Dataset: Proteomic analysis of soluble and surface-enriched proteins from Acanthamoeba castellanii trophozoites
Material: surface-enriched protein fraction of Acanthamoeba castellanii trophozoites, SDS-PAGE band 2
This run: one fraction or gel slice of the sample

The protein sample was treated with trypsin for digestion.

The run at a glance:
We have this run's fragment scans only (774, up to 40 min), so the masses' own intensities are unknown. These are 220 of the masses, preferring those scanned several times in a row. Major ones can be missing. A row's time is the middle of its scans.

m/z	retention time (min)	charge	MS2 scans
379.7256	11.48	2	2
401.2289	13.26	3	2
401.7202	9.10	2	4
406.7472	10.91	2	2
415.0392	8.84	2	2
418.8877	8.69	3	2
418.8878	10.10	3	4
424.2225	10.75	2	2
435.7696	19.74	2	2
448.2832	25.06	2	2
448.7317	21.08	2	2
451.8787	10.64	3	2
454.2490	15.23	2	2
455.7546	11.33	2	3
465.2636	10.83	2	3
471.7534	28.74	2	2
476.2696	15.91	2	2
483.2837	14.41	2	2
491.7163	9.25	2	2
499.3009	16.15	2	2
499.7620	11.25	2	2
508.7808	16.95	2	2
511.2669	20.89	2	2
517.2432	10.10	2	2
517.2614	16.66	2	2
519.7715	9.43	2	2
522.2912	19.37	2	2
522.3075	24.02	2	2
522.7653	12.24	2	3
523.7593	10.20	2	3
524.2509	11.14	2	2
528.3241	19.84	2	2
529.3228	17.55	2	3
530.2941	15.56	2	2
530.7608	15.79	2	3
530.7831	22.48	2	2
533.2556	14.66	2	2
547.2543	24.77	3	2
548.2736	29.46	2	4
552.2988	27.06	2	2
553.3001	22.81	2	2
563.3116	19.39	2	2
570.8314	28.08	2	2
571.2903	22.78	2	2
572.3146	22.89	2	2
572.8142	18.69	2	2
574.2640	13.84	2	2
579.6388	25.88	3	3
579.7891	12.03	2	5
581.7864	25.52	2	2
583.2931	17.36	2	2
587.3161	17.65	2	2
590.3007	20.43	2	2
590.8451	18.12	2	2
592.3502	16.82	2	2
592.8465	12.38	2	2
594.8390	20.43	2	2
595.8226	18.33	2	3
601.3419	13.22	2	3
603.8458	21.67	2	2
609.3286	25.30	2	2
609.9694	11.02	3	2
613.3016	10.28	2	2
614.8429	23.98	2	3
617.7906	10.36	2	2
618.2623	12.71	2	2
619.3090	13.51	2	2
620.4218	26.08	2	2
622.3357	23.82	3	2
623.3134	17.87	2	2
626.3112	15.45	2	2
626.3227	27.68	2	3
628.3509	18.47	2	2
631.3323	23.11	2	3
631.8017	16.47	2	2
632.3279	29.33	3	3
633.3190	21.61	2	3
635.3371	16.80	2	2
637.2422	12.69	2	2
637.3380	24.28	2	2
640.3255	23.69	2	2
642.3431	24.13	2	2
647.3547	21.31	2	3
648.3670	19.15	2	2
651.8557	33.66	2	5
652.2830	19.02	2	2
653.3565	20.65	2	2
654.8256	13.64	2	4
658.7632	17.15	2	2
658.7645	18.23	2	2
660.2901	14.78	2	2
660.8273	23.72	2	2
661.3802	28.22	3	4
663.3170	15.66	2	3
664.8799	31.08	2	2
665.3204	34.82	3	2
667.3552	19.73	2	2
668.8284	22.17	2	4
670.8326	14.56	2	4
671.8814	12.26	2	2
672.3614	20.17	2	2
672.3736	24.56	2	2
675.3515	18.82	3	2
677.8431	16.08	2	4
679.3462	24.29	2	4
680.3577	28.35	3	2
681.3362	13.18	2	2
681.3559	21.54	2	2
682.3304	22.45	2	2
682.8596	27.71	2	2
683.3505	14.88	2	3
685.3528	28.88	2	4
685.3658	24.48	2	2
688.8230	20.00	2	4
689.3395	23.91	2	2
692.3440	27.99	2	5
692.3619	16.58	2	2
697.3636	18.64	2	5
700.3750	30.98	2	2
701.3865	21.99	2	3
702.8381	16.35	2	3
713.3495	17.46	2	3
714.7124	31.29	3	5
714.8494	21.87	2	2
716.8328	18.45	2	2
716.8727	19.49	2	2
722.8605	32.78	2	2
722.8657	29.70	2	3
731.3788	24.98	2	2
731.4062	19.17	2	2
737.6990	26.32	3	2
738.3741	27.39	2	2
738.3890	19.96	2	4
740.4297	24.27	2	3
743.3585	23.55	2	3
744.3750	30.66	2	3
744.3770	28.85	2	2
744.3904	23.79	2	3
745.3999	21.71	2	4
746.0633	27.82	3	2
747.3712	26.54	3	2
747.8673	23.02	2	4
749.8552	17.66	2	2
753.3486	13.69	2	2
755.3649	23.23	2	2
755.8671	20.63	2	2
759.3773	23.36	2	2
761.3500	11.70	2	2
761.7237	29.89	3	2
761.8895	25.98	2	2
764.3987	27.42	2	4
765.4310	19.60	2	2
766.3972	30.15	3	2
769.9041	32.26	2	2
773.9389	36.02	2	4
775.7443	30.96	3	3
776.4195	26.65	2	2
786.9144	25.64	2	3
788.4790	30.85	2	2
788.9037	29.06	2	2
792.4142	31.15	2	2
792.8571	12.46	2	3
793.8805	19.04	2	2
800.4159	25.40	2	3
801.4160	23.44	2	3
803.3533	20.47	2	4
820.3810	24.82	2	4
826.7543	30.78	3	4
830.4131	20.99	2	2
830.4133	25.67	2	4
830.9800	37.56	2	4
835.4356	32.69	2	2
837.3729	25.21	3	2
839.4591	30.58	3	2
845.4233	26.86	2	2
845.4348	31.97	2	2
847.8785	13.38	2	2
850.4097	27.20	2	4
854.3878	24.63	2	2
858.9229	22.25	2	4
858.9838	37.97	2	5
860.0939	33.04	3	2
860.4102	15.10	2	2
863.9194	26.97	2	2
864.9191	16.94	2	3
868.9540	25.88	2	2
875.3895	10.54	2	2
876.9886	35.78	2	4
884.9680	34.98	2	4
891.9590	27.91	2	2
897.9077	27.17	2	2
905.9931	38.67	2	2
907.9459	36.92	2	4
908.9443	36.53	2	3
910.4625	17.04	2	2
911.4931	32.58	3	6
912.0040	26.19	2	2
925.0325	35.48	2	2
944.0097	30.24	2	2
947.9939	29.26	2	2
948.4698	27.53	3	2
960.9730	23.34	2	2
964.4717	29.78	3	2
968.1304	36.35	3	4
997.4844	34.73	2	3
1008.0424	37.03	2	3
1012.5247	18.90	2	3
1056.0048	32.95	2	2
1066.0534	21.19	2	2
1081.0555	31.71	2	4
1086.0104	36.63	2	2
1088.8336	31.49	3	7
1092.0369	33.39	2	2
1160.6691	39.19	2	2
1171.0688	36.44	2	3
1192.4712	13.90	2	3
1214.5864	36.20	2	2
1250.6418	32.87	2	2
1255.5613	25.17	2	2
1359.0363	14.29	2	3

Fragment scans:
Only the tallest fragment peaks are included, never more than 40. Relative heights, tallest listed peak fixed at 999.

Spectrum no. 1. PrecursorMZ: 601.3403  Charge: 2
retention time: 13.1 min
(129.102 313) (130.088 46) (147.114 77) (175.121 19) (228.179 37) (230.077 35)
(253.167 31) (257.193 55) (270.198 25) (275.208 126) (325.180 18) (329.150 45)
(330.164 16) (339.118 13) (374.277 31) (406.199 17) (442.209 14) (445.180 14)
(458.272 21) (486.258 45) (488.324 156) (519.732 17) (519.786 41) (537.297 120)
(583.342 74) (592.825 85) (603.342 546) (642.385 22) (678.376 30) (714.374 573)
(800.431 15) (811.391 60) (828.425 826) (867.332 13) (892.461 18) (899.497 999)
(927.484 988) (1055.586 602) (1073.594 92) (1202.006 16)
Peak assignments: 147.114 [y1 +K] | 275.208 [y2 +K] | 374.277 [y3 +V] | 488.324 [y4 +N] | 603.342 [y5 +D] | 486.258 [b4] | 714.374 [b6 +ID] | 828.425 [b7 +N] | 927.484 [b8 +V] | 1055.586 [b9 +K] | 129.102 [y1-H2O] | 130.088 [y1-NH3] | 253.167 [b2-NH3] | 811.391 [b7-NH3] | 406.199 [b7-NH3++] | 519.786 [b9-NH3++] | 458.272 [a4] | 800.431 [a7] | 899.497 [a8] | 592.825 [precursor-NH3++] | 230.077 [int. DN] | 330.164 [int. SEI]
Rank 1: LRSEIDNVKK - 0.98

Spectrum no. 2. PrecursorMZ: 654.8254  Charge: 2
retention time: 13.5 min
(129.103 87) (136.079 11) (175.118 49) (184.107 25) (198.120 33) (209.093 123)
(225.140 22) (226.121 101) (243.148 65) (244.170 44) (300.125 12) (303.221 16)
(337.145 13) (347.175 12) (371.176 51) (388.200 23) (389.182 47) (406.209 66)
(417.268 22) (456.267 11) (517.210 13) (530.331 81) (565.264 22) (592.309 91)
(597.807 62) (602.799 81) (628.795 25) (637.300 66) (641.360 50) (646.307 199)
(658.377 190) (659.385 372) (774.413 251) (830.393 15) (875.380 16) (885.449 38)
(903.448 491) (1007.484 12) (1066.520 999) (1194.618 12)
Peak assignments: 175.118 [y1 +R] | 530.331 [y4 +INK] | 659.385 [y5 +E] | 774.413 [y6 +D] | 903.448 [y7 +E] | 1066.520 [y8 +Y] | 1194.618 [y9 +K] | 597.807 [y9++] | 243.148 [b2 +NK] | 406.209 [b3 +Y] | 885.449 [y7-H2O] | 226.121 [b2-NH3] | 388.200 [b3-H2O] | 389.182 [b3-NH3] | 875.380 [b7-NH3] | 646.307 [precursor-NH3++]
Rank 1: NKYEDEINKR - 0.99

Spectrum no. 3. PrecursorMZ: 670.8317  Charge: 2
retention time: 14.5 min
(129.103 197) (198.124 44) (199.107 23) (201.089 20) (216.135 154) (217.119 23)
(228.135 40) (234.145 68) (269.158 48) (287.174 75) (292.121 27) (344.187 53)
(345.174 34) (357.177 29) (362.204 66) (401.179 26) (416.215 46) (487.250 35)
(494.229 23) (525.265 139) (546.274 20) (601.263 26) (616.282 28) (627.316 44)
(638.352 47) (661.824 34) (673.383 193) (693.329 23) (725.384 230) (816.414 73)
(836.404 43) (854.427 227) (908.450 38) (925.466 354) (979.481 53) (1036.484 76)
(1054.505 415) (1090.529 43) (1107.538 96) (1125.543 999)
Peak assignments: 234.145 [y2 +SK] | 362.204 [y3 +Q] | 525.265 [y4 +Y] | 638.352 [y5 +L] | 725.384 [y6 +S] | 854.427 [y7 +E] | 925.466 [y8 +A] | 1054.505 [y9 +E] | 1125.543 [y10 +A] | 627.316 [y11++ +K] | 216.135 [b2 +SK] | 287.174 [b3 +A] | 416.215 [b4 +E] | 487.250 [b5 +A] | 816.414 [b8 +ESL] | 979.481 [b9 +Y] | 1107.538 [b10 +Q] | 129.103 [y1-H2O] | 217.119 [y2-NH3] | 345.174 [y3-NH3] | 836.404 [y7-H2O] | 908.450 [y8-NH3] | 1036.484 [y9-H2O] | 198.124 [b2-H2O] | 199.107 [b2-NH3] | 269.158 [b3-H2O] | 661.824 [precursor-H2O++] | 201.089 [int. AE]
Rank 1: SKAEAESLYQSK - 0.99

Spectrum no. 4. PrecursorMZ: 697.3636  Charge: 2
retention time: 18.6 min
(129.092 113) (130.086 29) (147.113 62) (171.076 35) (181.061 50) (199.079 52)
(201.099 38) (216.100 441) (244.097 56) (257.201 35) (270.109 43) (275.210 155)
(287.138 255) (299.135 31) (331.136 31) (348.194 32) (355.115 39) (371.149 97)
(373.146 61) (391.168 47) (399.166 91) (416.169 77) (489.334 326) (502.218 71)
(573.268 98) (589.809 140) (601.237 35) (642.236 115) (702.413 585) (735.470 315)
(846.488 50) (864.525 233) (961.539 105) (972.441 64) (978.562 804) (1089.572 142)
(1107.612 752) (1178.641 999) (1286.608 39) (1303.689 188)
Peak assignments: 147.113 [y1 +K] | 275.210 [y2 +K] | 489.334 [y4 +TI] | 735.470 [y6 +FV] | 864.525 [y7 +E] | 978.562 [y8 +N] | 1107.612 [y9 +E] | 1178.641 [y10 +A] | 216.100 [b2 +TN] | 287.138 [b3 +A] | 416.169 [b4 +E] | 130.086 [y1-NH3] | 961.539 [y8-NH3] | 270.109 [b3-NH3] | 642.236 [b6-NH3] | 348.194 [int. FVT]
Rank 1: TNAENEFVTIKK - 0.99

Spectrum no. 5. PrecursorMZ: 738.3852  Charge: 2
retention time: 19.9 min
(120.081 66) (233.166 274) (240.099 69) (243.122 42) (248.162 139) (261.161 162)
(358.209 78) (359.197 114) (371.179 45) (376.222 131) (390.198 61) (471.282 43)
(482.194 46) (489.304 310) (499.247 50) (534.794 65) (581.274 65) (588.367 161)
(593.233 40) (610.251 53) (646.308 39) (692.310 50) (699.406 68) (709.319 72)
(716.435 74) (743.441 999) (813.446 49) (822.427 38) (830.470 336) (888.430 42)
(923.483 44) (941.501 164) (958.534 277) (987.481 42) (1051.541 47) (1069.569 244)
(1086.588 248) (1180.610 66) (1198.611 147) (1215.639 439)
Peak assignments: 248.162 [y2 +TK] | 376.222 [y3 +Q] | 489.304 [y4 +L] | 588.367 [y5 +V] | 716.435 [y6 +Q] | 830.470 [y7 +N] | 958.534 [y8 +Q] | 1086.588 [y9 +Q] | 1215.639 [y10 +E] | 261.161 [b2 +FL] | 390.198 [b3 +E] | 646.308 [b5 +QQ] | 888.430 [b7 +NQ] | 987.481 [b8 +V] | 358.209 [y3-H2O] | 359.197 [y3-NH3] | 699.406 [y6-NH3] | 813.446 [y7-NH3] | 941.501 [y8-NH3] | 1069.569 [y9-NH3] | 534.794 [y9-H2O++] | 1198.611 [y10-NH3] | 233.166 [a2] | 120.081 [imm(F)]
Rank 1: FLEQQNQVLQTK - 0.90

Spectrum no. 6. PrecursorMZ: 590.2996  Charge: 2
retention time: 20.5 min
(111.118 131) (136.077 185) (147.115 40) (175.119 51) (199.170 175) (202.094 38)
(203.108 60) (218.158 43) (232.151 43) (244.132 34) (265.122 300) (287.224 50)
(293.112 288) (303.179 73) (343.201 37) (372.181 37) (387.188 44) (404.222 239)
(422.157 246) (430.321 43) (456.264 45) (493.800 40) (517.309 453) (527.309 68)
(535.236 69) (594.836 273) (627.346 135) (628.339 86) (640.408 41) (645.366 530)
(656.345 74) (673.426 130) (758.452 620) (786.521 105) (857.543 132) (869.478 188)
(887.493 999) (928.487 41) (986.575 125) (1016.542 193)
Peak assignments: 175.119 [y1 +R] | 303.179 [y3 +AG] | 404.222 [y4 +T] | 517.309 [y5 +I] | 645.366 [y6 +Q] | 758.452 [y7 +L] | 887.493 [y8 +E] | 1016.542 [y9 +E] | 293.112 [b2 +YE] | 422.157 [b3 +E] | 535.236 [b4 +L] | 627.346 [y6-H2O] | 628.339 [y6-NH3] | 869.478 [y8-H2O] | 265.122 [a2] | 136.077 [imm(Y)]
Rank 1: YEELQITAGR - 0.99

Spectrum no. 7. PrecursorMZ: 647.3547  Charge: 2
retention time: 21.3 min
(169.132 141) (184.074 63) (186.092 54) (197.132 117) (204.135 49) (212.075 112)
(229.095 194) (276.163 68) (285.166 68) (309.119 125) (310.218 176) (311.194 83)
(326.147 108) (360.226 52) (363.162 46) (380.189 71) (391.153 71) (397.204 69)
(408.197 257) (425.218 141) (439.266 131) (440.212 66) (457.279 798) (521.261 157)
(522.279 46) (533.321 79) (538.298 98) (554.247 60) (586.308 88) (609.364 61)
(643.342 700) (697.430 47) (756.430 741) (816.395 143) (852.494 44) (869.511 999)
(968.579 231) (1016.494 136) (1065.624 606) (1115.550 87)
Peak assignments: 204.135 [y2 +GK] | 360.226 [y4 +GV] | 457.279 [y5 +P] | 643.342 [y7 +GE] | 756.430 [y8 +I] | 869.511 [y9 +L] | 968.579 [y10 +V] | 1065.624 [y11 +P] | 533.321 [y11++] | 229.095 [b2 +NN] | 326.147 [b3 +P] | 425.218 [b4 +V] | 538.298 [b5 +L] | 852.494 [y9-NH3] | 309.119 [b3-NH3] | 609.364 [int. PVLIGE]
Rank 1: NNPVLIGEPGVGK - 0.50; alternatively NNPVIIGEPGVGK - 0.50
The I/L forms fit the peaks equally well.

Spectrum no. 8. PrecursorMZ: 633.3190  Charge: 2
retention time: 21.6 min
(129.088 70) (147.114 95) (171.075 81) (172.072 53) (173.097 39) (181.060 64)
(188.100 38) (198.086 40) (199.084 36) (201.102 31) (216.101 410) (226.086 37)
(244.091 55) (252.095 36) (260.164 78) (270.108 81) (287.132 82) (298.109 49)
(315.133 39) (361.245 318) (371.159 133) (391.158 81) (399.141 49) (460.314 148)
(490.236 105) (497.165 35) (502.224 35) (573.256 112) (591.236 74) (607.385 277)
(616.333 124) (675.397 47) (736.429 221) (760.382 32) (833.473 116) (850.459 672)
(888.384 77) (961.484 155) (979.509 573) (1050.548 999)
Against scan 4, this peptide measures about 128.09 Da lighter. Shared peaks include scan 4's b2, b3 and y1. Moved by the same mass: scan 4's y4 to 361.245 (y3 here), y6 to 607.385 (y5 here), y7 to 736.429 (y6 here), y8 to 850.459 (y7 here), y9 to 979.509 (y8 here).
Peak assignments: 147.114 [y1 +K] | 361.245 [y3 +TI] | 460.314 [y4 +V] | 607.385 [y5 +F] | 736.429 [y6 +E] | 850.459 [y7 +N] | 979.509 [y8 +E] | 1050.548 [y9 +A] | 216.101 [b2 +TN] | 287.132 [b3 +A] | 961.484 [y8-H2O] | 198.086 [b2-H2O] | 270.108 [b3-NH3] | 888.384 [b8-NH3] | 188.100 [a2] | 244.091 [int. EN] | 315.133 [int. NAE]
Rank 1: TNAENEFVTIK - 0.99

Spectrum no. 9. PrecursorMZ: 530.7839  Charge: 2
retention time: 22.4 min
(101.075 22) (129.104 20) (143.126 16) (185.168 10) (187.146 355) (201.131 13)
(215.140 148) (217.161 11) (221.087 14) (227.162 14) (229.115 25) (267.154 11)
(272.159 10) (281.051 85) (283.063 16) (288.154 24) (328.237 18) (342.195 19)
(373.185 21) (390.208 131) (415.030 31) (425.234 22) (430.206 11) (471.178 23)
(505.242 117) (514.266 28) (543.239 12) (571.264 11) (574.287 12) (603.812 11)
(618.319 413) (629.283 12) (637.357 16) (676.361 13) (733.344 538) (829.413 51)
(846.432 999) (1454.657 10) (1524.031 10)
Peak assignments: 390.208 [y3 +NTR] | 505.242 [y4 +D] | 618.319 [y5 +I] | 733.344 [y6 +D] | 846.432 [y7 +L] | 215.140 [b2 +TL] | 373.185 [y3-NH3] | 829.413 [y7-NH3] | 425.234 [b4-H2O] | 187.146 [a2]
Rank 1: TLLDIDNTR - 0.99

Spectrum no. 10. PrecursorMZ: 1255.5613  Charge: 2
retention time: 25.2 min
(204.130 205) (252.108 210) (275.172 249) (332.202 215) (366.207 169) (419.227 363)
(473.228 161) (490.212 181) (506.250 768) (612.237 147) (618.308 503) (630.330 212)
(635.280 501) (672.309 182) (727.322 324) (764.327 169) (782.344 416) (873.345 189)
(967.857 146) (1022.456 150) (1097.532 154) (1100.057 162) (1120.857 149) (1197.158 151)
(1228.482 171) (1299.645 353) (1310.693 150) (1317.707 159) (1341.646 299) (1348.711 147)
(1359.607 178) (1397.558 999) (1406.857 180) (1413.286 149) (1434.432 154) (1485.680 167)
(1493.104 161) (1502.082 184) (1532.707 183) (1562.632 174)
Peak assignments: 275.172 [y3 +AGK] | 419.227 [y5 +SG] | 506.250 [y6 +S] | 1397.558 [y14] | 473.228 [b4] | 1299.645 [b11]
Rank 1: EIETYHNLLEGGQEDFESSGAGK - 0.90

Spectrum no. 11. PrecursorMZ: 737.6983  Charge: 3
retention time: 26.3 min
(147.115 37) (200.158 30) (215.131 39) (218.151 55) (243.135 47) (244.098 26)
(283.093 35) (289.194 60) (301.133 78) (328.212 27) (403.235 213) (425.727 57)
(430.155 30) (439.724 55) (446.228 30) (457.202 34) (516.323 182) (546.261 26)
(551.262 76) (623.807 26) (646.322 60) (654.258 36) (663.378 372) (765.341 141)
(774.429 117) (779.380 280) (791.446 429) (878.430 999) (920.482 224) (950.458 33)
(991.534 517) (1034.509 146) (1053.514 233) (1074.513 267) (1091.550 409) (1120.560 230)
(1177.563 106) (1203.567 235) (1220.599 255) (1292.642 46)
Peak assignments: 147.115 [y1 +K] | 218.151 [y2 +A] | 289.194 [y3 +A] | 403.235 [y4 +N] | 516.323 [y5 +I] | 663.378 [y6 +F] | 791.446 [y7 +Q] | 920.482 [y8 +E] | 1034.509 [y9 +N] | 1091.550 [y10 +G] | 1220.599 [y11 +E] | 551.262 [b5] | 779.380 [b7 +ID] | 878.430 [b8 +V] | 439.724 [b8++] | 991.534 [b9 +L] | 1120.560 [b10 +E] | 1177.563 [b11 +G] | 646.322 [b12++ +N] | 774.429 [y7-NH3] | 1074.513 [y10-NH3] | 1203.567 [y11-NH3] | 243.135 [int. LE]
Rank 1: LGEHNIDVLEGNEQFINAAK - 0.99

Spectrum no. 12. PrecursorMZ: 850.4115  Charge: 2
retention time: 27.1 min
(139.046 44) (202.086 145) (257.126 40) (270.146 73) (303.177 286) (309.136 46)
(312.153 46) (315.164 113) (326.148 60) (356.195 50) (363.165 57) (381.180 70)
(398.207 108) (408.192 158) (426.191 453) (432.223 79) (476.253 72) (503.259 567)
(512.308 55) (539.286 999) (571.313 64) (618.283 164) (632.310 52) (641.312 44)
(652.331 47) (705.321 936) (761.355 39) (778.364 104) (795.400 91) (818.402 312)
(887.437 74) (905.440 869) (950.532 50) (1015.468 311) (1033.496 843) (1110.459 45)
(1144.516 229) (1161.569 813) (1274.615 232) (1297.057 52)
Peak assignments: 303.177 [y2 +QR] | 432.223 [y3 +E] | 503.259 [y4 +A] | 618.283 [y5 +D] | 705.321 [y6 +S] | 818.402 [y7 +I] | 905.440 [y8 +S] | 1033.496 [y9 +Q] | 1161.569 [y10 +Q] | 1274.615 [y11 +L] | 312.153 [b3 +[Gln->pyro-Glu]-QIS] | 426.191 [b4 +N] | 539.286 [b5 +L] | 795.400 [b7 +QQ] | 887.437 [y8-H2O] | 1015.468 [y9-H2O] | 1144.516 [y10-NH3] | 408.192 [b4-H2O] | 778.364 [b7-NH3] | 398.207 [a4] | 257.126 [int. QQ] | 315.164 [int. ISN] | 356.195 [int. NLQ]
Rank 1: [Gln->pyro-Glu]-QISNLQQSISDAEQR - 0.99

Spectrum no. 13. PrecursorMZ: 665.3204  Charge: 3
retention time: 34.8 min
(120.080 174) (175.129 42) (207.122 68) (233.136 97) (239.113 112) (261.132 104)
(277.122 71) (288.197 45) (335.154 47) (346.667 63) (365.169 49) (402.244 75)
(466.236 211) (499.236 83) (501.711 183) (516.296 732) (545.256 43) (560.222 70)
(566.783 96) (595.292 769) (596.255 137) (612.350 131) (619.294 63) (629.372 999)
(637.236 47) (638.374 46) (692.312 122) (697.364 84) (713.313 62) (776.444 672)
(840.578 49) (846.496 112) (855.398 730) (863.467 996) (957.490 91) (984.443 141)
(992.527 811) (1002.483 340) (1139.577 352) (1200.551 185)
Peak assignments: 402.244 [y3 +NLR] | 516.296 [y4 +N] | 629.372 [y5 +I] | 776.444 [y6 +F] | 863.467 [y7 +S] | 992.527 [y8 +E] | 1139.577 [y9 +F] | 239.113 [b2 +TH] | 466.236 [b4 +NL] | 595.292 [b5 +E] | 346.667 [b6++ +P] | 855.398 [b7 +Y] | 1002.483 [b8 +F] | 612.350 [y5-NH3] | 984.443 [b8-H2O] | 1200.551 [b10-H2O] | 120.080 [imm(F)]
Rank 1: THNLEPYFESFINNLR - 0.90

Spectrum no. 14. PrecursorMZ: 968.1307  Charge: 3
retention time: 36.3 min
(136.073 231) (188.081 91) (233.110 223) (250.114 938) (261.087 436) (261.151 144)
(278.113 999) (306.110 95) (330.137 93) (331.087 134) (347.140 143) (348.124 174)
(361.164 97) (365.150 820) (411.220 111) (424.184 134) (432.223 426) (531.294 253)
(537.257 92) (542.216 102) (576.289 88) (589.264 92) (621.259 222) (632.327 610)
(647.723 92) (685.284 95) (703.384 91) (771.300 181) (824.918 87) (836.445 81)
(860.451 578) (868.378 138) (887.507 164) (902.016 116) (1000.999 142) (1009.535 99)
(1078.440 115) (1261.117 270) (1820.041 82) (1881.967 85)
Peak assignments: 261.151 [y2 +NK] | 432.223 [y4 +GN] | 531.294 [y5 +V] | 632.327 [y6 +T] | 860.451 [y8 +DL] | 836.445 [y15++] | 278.113 [b2 +NY] | 365.150 [b3 +S] | 1881.967 [y17-H2O] | 1261.117 [y22-NH3++] | 261.087 [b2-NH3] | 347.140 [b3-H2O] | 348.124 [b3-NH3] | 771.300 [b6-NH3] | 250.114 [a2] | 424.184 [int. PYY] | 136.073 [imm(Y)]
Rank 1: NYSPYYNTIDDLKDQIVDLTVGNNK - 0.90

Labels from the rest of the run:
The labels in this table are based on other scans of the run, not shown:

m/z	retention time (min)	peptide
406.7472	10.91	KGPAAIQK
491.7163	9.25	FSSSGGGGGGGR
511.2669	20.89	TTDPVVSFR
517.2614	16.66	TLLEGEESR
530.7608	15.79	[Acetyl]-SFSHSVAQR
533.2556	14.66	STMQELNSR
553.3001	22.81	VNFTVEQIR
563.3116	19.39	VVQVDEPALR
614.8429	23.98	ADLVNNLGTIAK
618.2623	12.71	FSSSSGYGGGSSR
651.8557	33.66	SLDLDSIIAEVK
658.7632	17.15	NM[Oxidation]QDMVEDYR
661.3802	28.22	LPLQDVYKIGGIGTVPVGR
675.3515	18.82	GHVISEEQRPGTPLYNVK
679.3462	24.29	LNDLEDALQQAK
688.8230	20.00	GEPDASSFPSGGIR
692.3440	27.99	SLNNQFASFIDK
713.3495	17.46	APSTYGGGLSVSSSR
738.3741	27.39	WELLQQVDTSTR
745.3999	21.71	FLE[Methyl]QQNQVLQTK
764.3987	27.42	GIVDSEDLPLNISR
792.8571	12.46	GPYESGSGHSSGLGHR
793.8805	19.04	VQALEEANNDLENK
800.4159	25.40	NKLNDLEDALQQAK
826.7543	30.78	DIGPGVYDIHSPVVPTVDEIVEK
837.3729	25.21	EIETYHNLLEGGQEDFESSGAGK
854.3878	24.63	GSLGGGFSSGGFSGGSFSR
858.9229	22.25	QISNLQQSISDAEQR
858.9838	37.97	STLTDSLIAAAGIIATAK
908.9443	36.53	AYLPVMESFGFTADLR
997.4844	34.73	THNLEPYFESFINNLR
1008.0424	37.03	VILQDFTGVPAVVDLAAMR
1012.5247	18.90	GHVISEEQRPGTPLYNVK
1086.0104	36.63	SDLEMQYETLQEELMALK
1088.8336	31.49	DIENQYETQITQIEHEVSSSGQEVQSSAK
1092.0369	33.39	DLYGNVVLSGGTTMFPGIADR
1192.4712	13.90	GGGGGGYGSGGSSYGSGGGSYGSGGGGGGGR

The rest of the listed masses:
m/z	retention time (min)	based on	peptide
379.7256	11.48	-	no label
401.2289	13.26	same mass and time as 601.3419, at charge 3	LRSEIDNVKK
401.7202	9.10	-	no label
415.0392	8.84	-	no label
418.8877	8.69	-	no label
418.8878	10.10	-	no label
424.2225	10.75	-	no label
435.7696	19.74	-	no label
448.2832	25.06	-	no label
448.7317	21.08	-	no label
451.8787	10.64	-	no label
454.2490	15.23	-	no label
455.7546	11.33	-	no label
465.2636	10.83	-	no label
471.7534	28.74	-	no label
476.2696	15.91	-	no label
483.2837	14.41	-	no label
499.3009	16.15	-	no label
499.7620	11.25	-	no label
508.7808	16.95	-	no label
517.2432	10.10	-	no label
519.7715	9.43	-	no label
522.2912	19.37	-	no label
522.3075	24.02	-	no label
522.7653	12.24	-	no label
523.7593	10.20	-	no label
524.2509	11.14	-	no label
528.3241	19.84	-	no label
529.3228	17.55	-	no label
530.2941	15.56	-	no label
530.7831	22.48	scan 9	TLLDIDNTR
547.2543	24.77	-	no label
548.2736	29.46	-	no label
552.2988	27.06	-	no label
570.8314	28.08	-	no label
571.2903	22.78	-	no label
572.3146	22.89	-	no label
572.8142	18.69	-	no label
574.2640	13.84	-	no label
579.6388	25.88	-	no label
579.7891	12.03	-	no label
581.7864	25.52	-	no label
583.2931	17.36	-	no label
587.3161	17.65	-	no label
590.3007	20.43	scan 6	YEELQITAGR
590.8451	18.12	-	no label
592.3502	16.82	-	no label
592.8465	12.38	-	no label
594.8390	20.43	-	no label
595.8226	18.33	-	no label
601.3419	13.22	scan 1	LRSEIDNVKK
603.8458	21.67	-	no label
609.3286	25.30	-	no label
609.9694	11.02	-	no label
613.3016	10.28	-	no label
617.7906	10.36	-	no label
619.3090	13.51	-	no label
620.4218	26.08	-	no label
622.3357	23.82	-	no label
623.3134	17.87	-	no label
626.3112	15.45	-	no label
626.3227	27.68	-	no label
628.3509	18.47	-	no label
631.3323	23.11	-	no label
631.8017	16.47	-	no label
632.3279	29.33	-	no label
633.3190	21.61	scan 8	TNAENEFVTIK
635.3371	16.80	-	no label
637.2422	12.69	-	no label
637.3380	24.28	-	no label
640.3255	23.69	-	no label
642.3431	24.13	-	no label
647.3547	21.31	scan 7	NNPVLIGEPGVGK (I or L uncertain)
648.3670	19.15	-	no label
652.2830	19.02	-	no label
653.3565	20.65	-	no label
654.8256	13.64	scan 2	NKYEDEINKR
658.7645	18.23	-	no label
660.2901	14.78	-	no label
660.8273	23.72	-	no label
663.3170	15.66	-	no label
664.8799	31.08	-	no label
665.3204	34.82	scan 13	THNLEPYFESFINNLR
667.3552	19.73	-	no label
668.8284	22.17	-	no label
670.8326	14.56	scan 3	SKAEAESLYQSK
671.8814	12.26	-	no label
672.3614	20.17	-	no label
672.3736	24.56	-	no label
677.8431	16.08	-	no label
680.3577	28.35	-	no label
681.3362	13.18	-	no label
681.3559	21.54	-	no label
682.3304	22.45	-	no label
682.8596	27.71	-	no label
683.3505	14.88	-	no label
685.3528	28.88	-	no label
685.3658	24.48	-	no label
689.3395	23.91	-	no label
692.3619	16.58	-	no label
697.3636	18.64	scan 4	TNAENEFVTIKK
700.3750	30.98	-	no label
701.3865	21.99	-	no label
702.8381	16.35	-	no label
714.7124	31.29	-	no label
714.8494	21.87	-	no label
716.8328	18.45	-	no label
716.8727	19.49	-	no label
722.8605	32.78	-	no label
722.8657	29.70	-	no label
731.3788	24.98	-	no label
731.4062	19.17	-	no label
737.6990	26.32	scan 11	LGEHNIDVLEGNEQFINAAK
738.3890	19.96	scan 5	FLEQQNQVLQTK
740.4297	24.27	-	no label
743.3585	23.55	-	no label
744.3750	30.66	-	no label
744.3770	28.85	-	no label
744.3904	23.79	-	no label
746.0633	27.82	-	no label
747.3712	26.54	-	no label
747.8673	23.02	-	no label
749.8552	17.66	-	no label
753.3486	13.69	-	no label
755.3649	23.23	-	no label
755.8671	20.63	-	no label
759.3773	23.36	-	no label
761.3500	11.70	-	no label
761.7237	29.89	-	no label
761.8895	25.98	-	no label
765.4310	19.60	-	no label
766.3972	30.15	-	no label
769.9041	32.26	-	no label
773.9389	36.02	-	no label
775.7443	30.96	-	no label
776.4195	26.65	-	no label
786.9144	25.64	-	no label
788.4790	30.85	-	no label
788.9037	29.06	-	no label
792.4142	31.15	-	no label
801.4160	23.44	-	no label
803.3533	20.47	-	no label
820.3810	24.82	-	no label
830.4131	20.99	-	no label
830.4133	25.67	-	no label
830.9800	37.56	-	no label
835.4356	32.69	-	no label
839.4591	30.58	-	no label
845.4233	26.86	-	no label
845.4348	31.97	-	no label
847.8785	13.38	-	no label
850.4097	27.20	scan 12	[Gln->pyro-Glu]-QISNLQQSISDAEQR
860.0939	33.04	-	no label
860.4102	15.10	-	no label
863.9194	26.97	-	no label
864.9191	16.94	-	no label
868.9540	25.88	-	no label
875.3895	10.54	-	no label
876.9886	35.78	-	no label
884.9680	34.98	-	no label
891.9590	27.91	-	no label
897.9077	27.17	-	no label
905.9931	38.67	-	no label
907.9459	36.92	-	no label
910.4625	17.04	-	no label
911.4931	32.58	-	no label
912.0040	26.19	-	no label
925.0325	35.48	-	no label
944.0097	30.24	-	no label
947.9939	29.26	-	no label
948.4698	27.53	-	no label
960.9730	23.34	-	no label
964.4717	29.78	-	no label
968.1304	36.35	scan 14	NYSPYYNTIDDLKDQIVDLTVGNNK
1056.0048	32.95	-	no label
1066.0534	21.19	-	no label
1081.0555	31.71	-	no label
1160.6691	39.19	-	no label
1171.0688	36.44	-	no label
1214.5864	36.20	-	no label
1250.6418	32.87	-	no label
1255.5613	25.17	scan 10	EIETYHNLLEGGQEDFESSGAGK
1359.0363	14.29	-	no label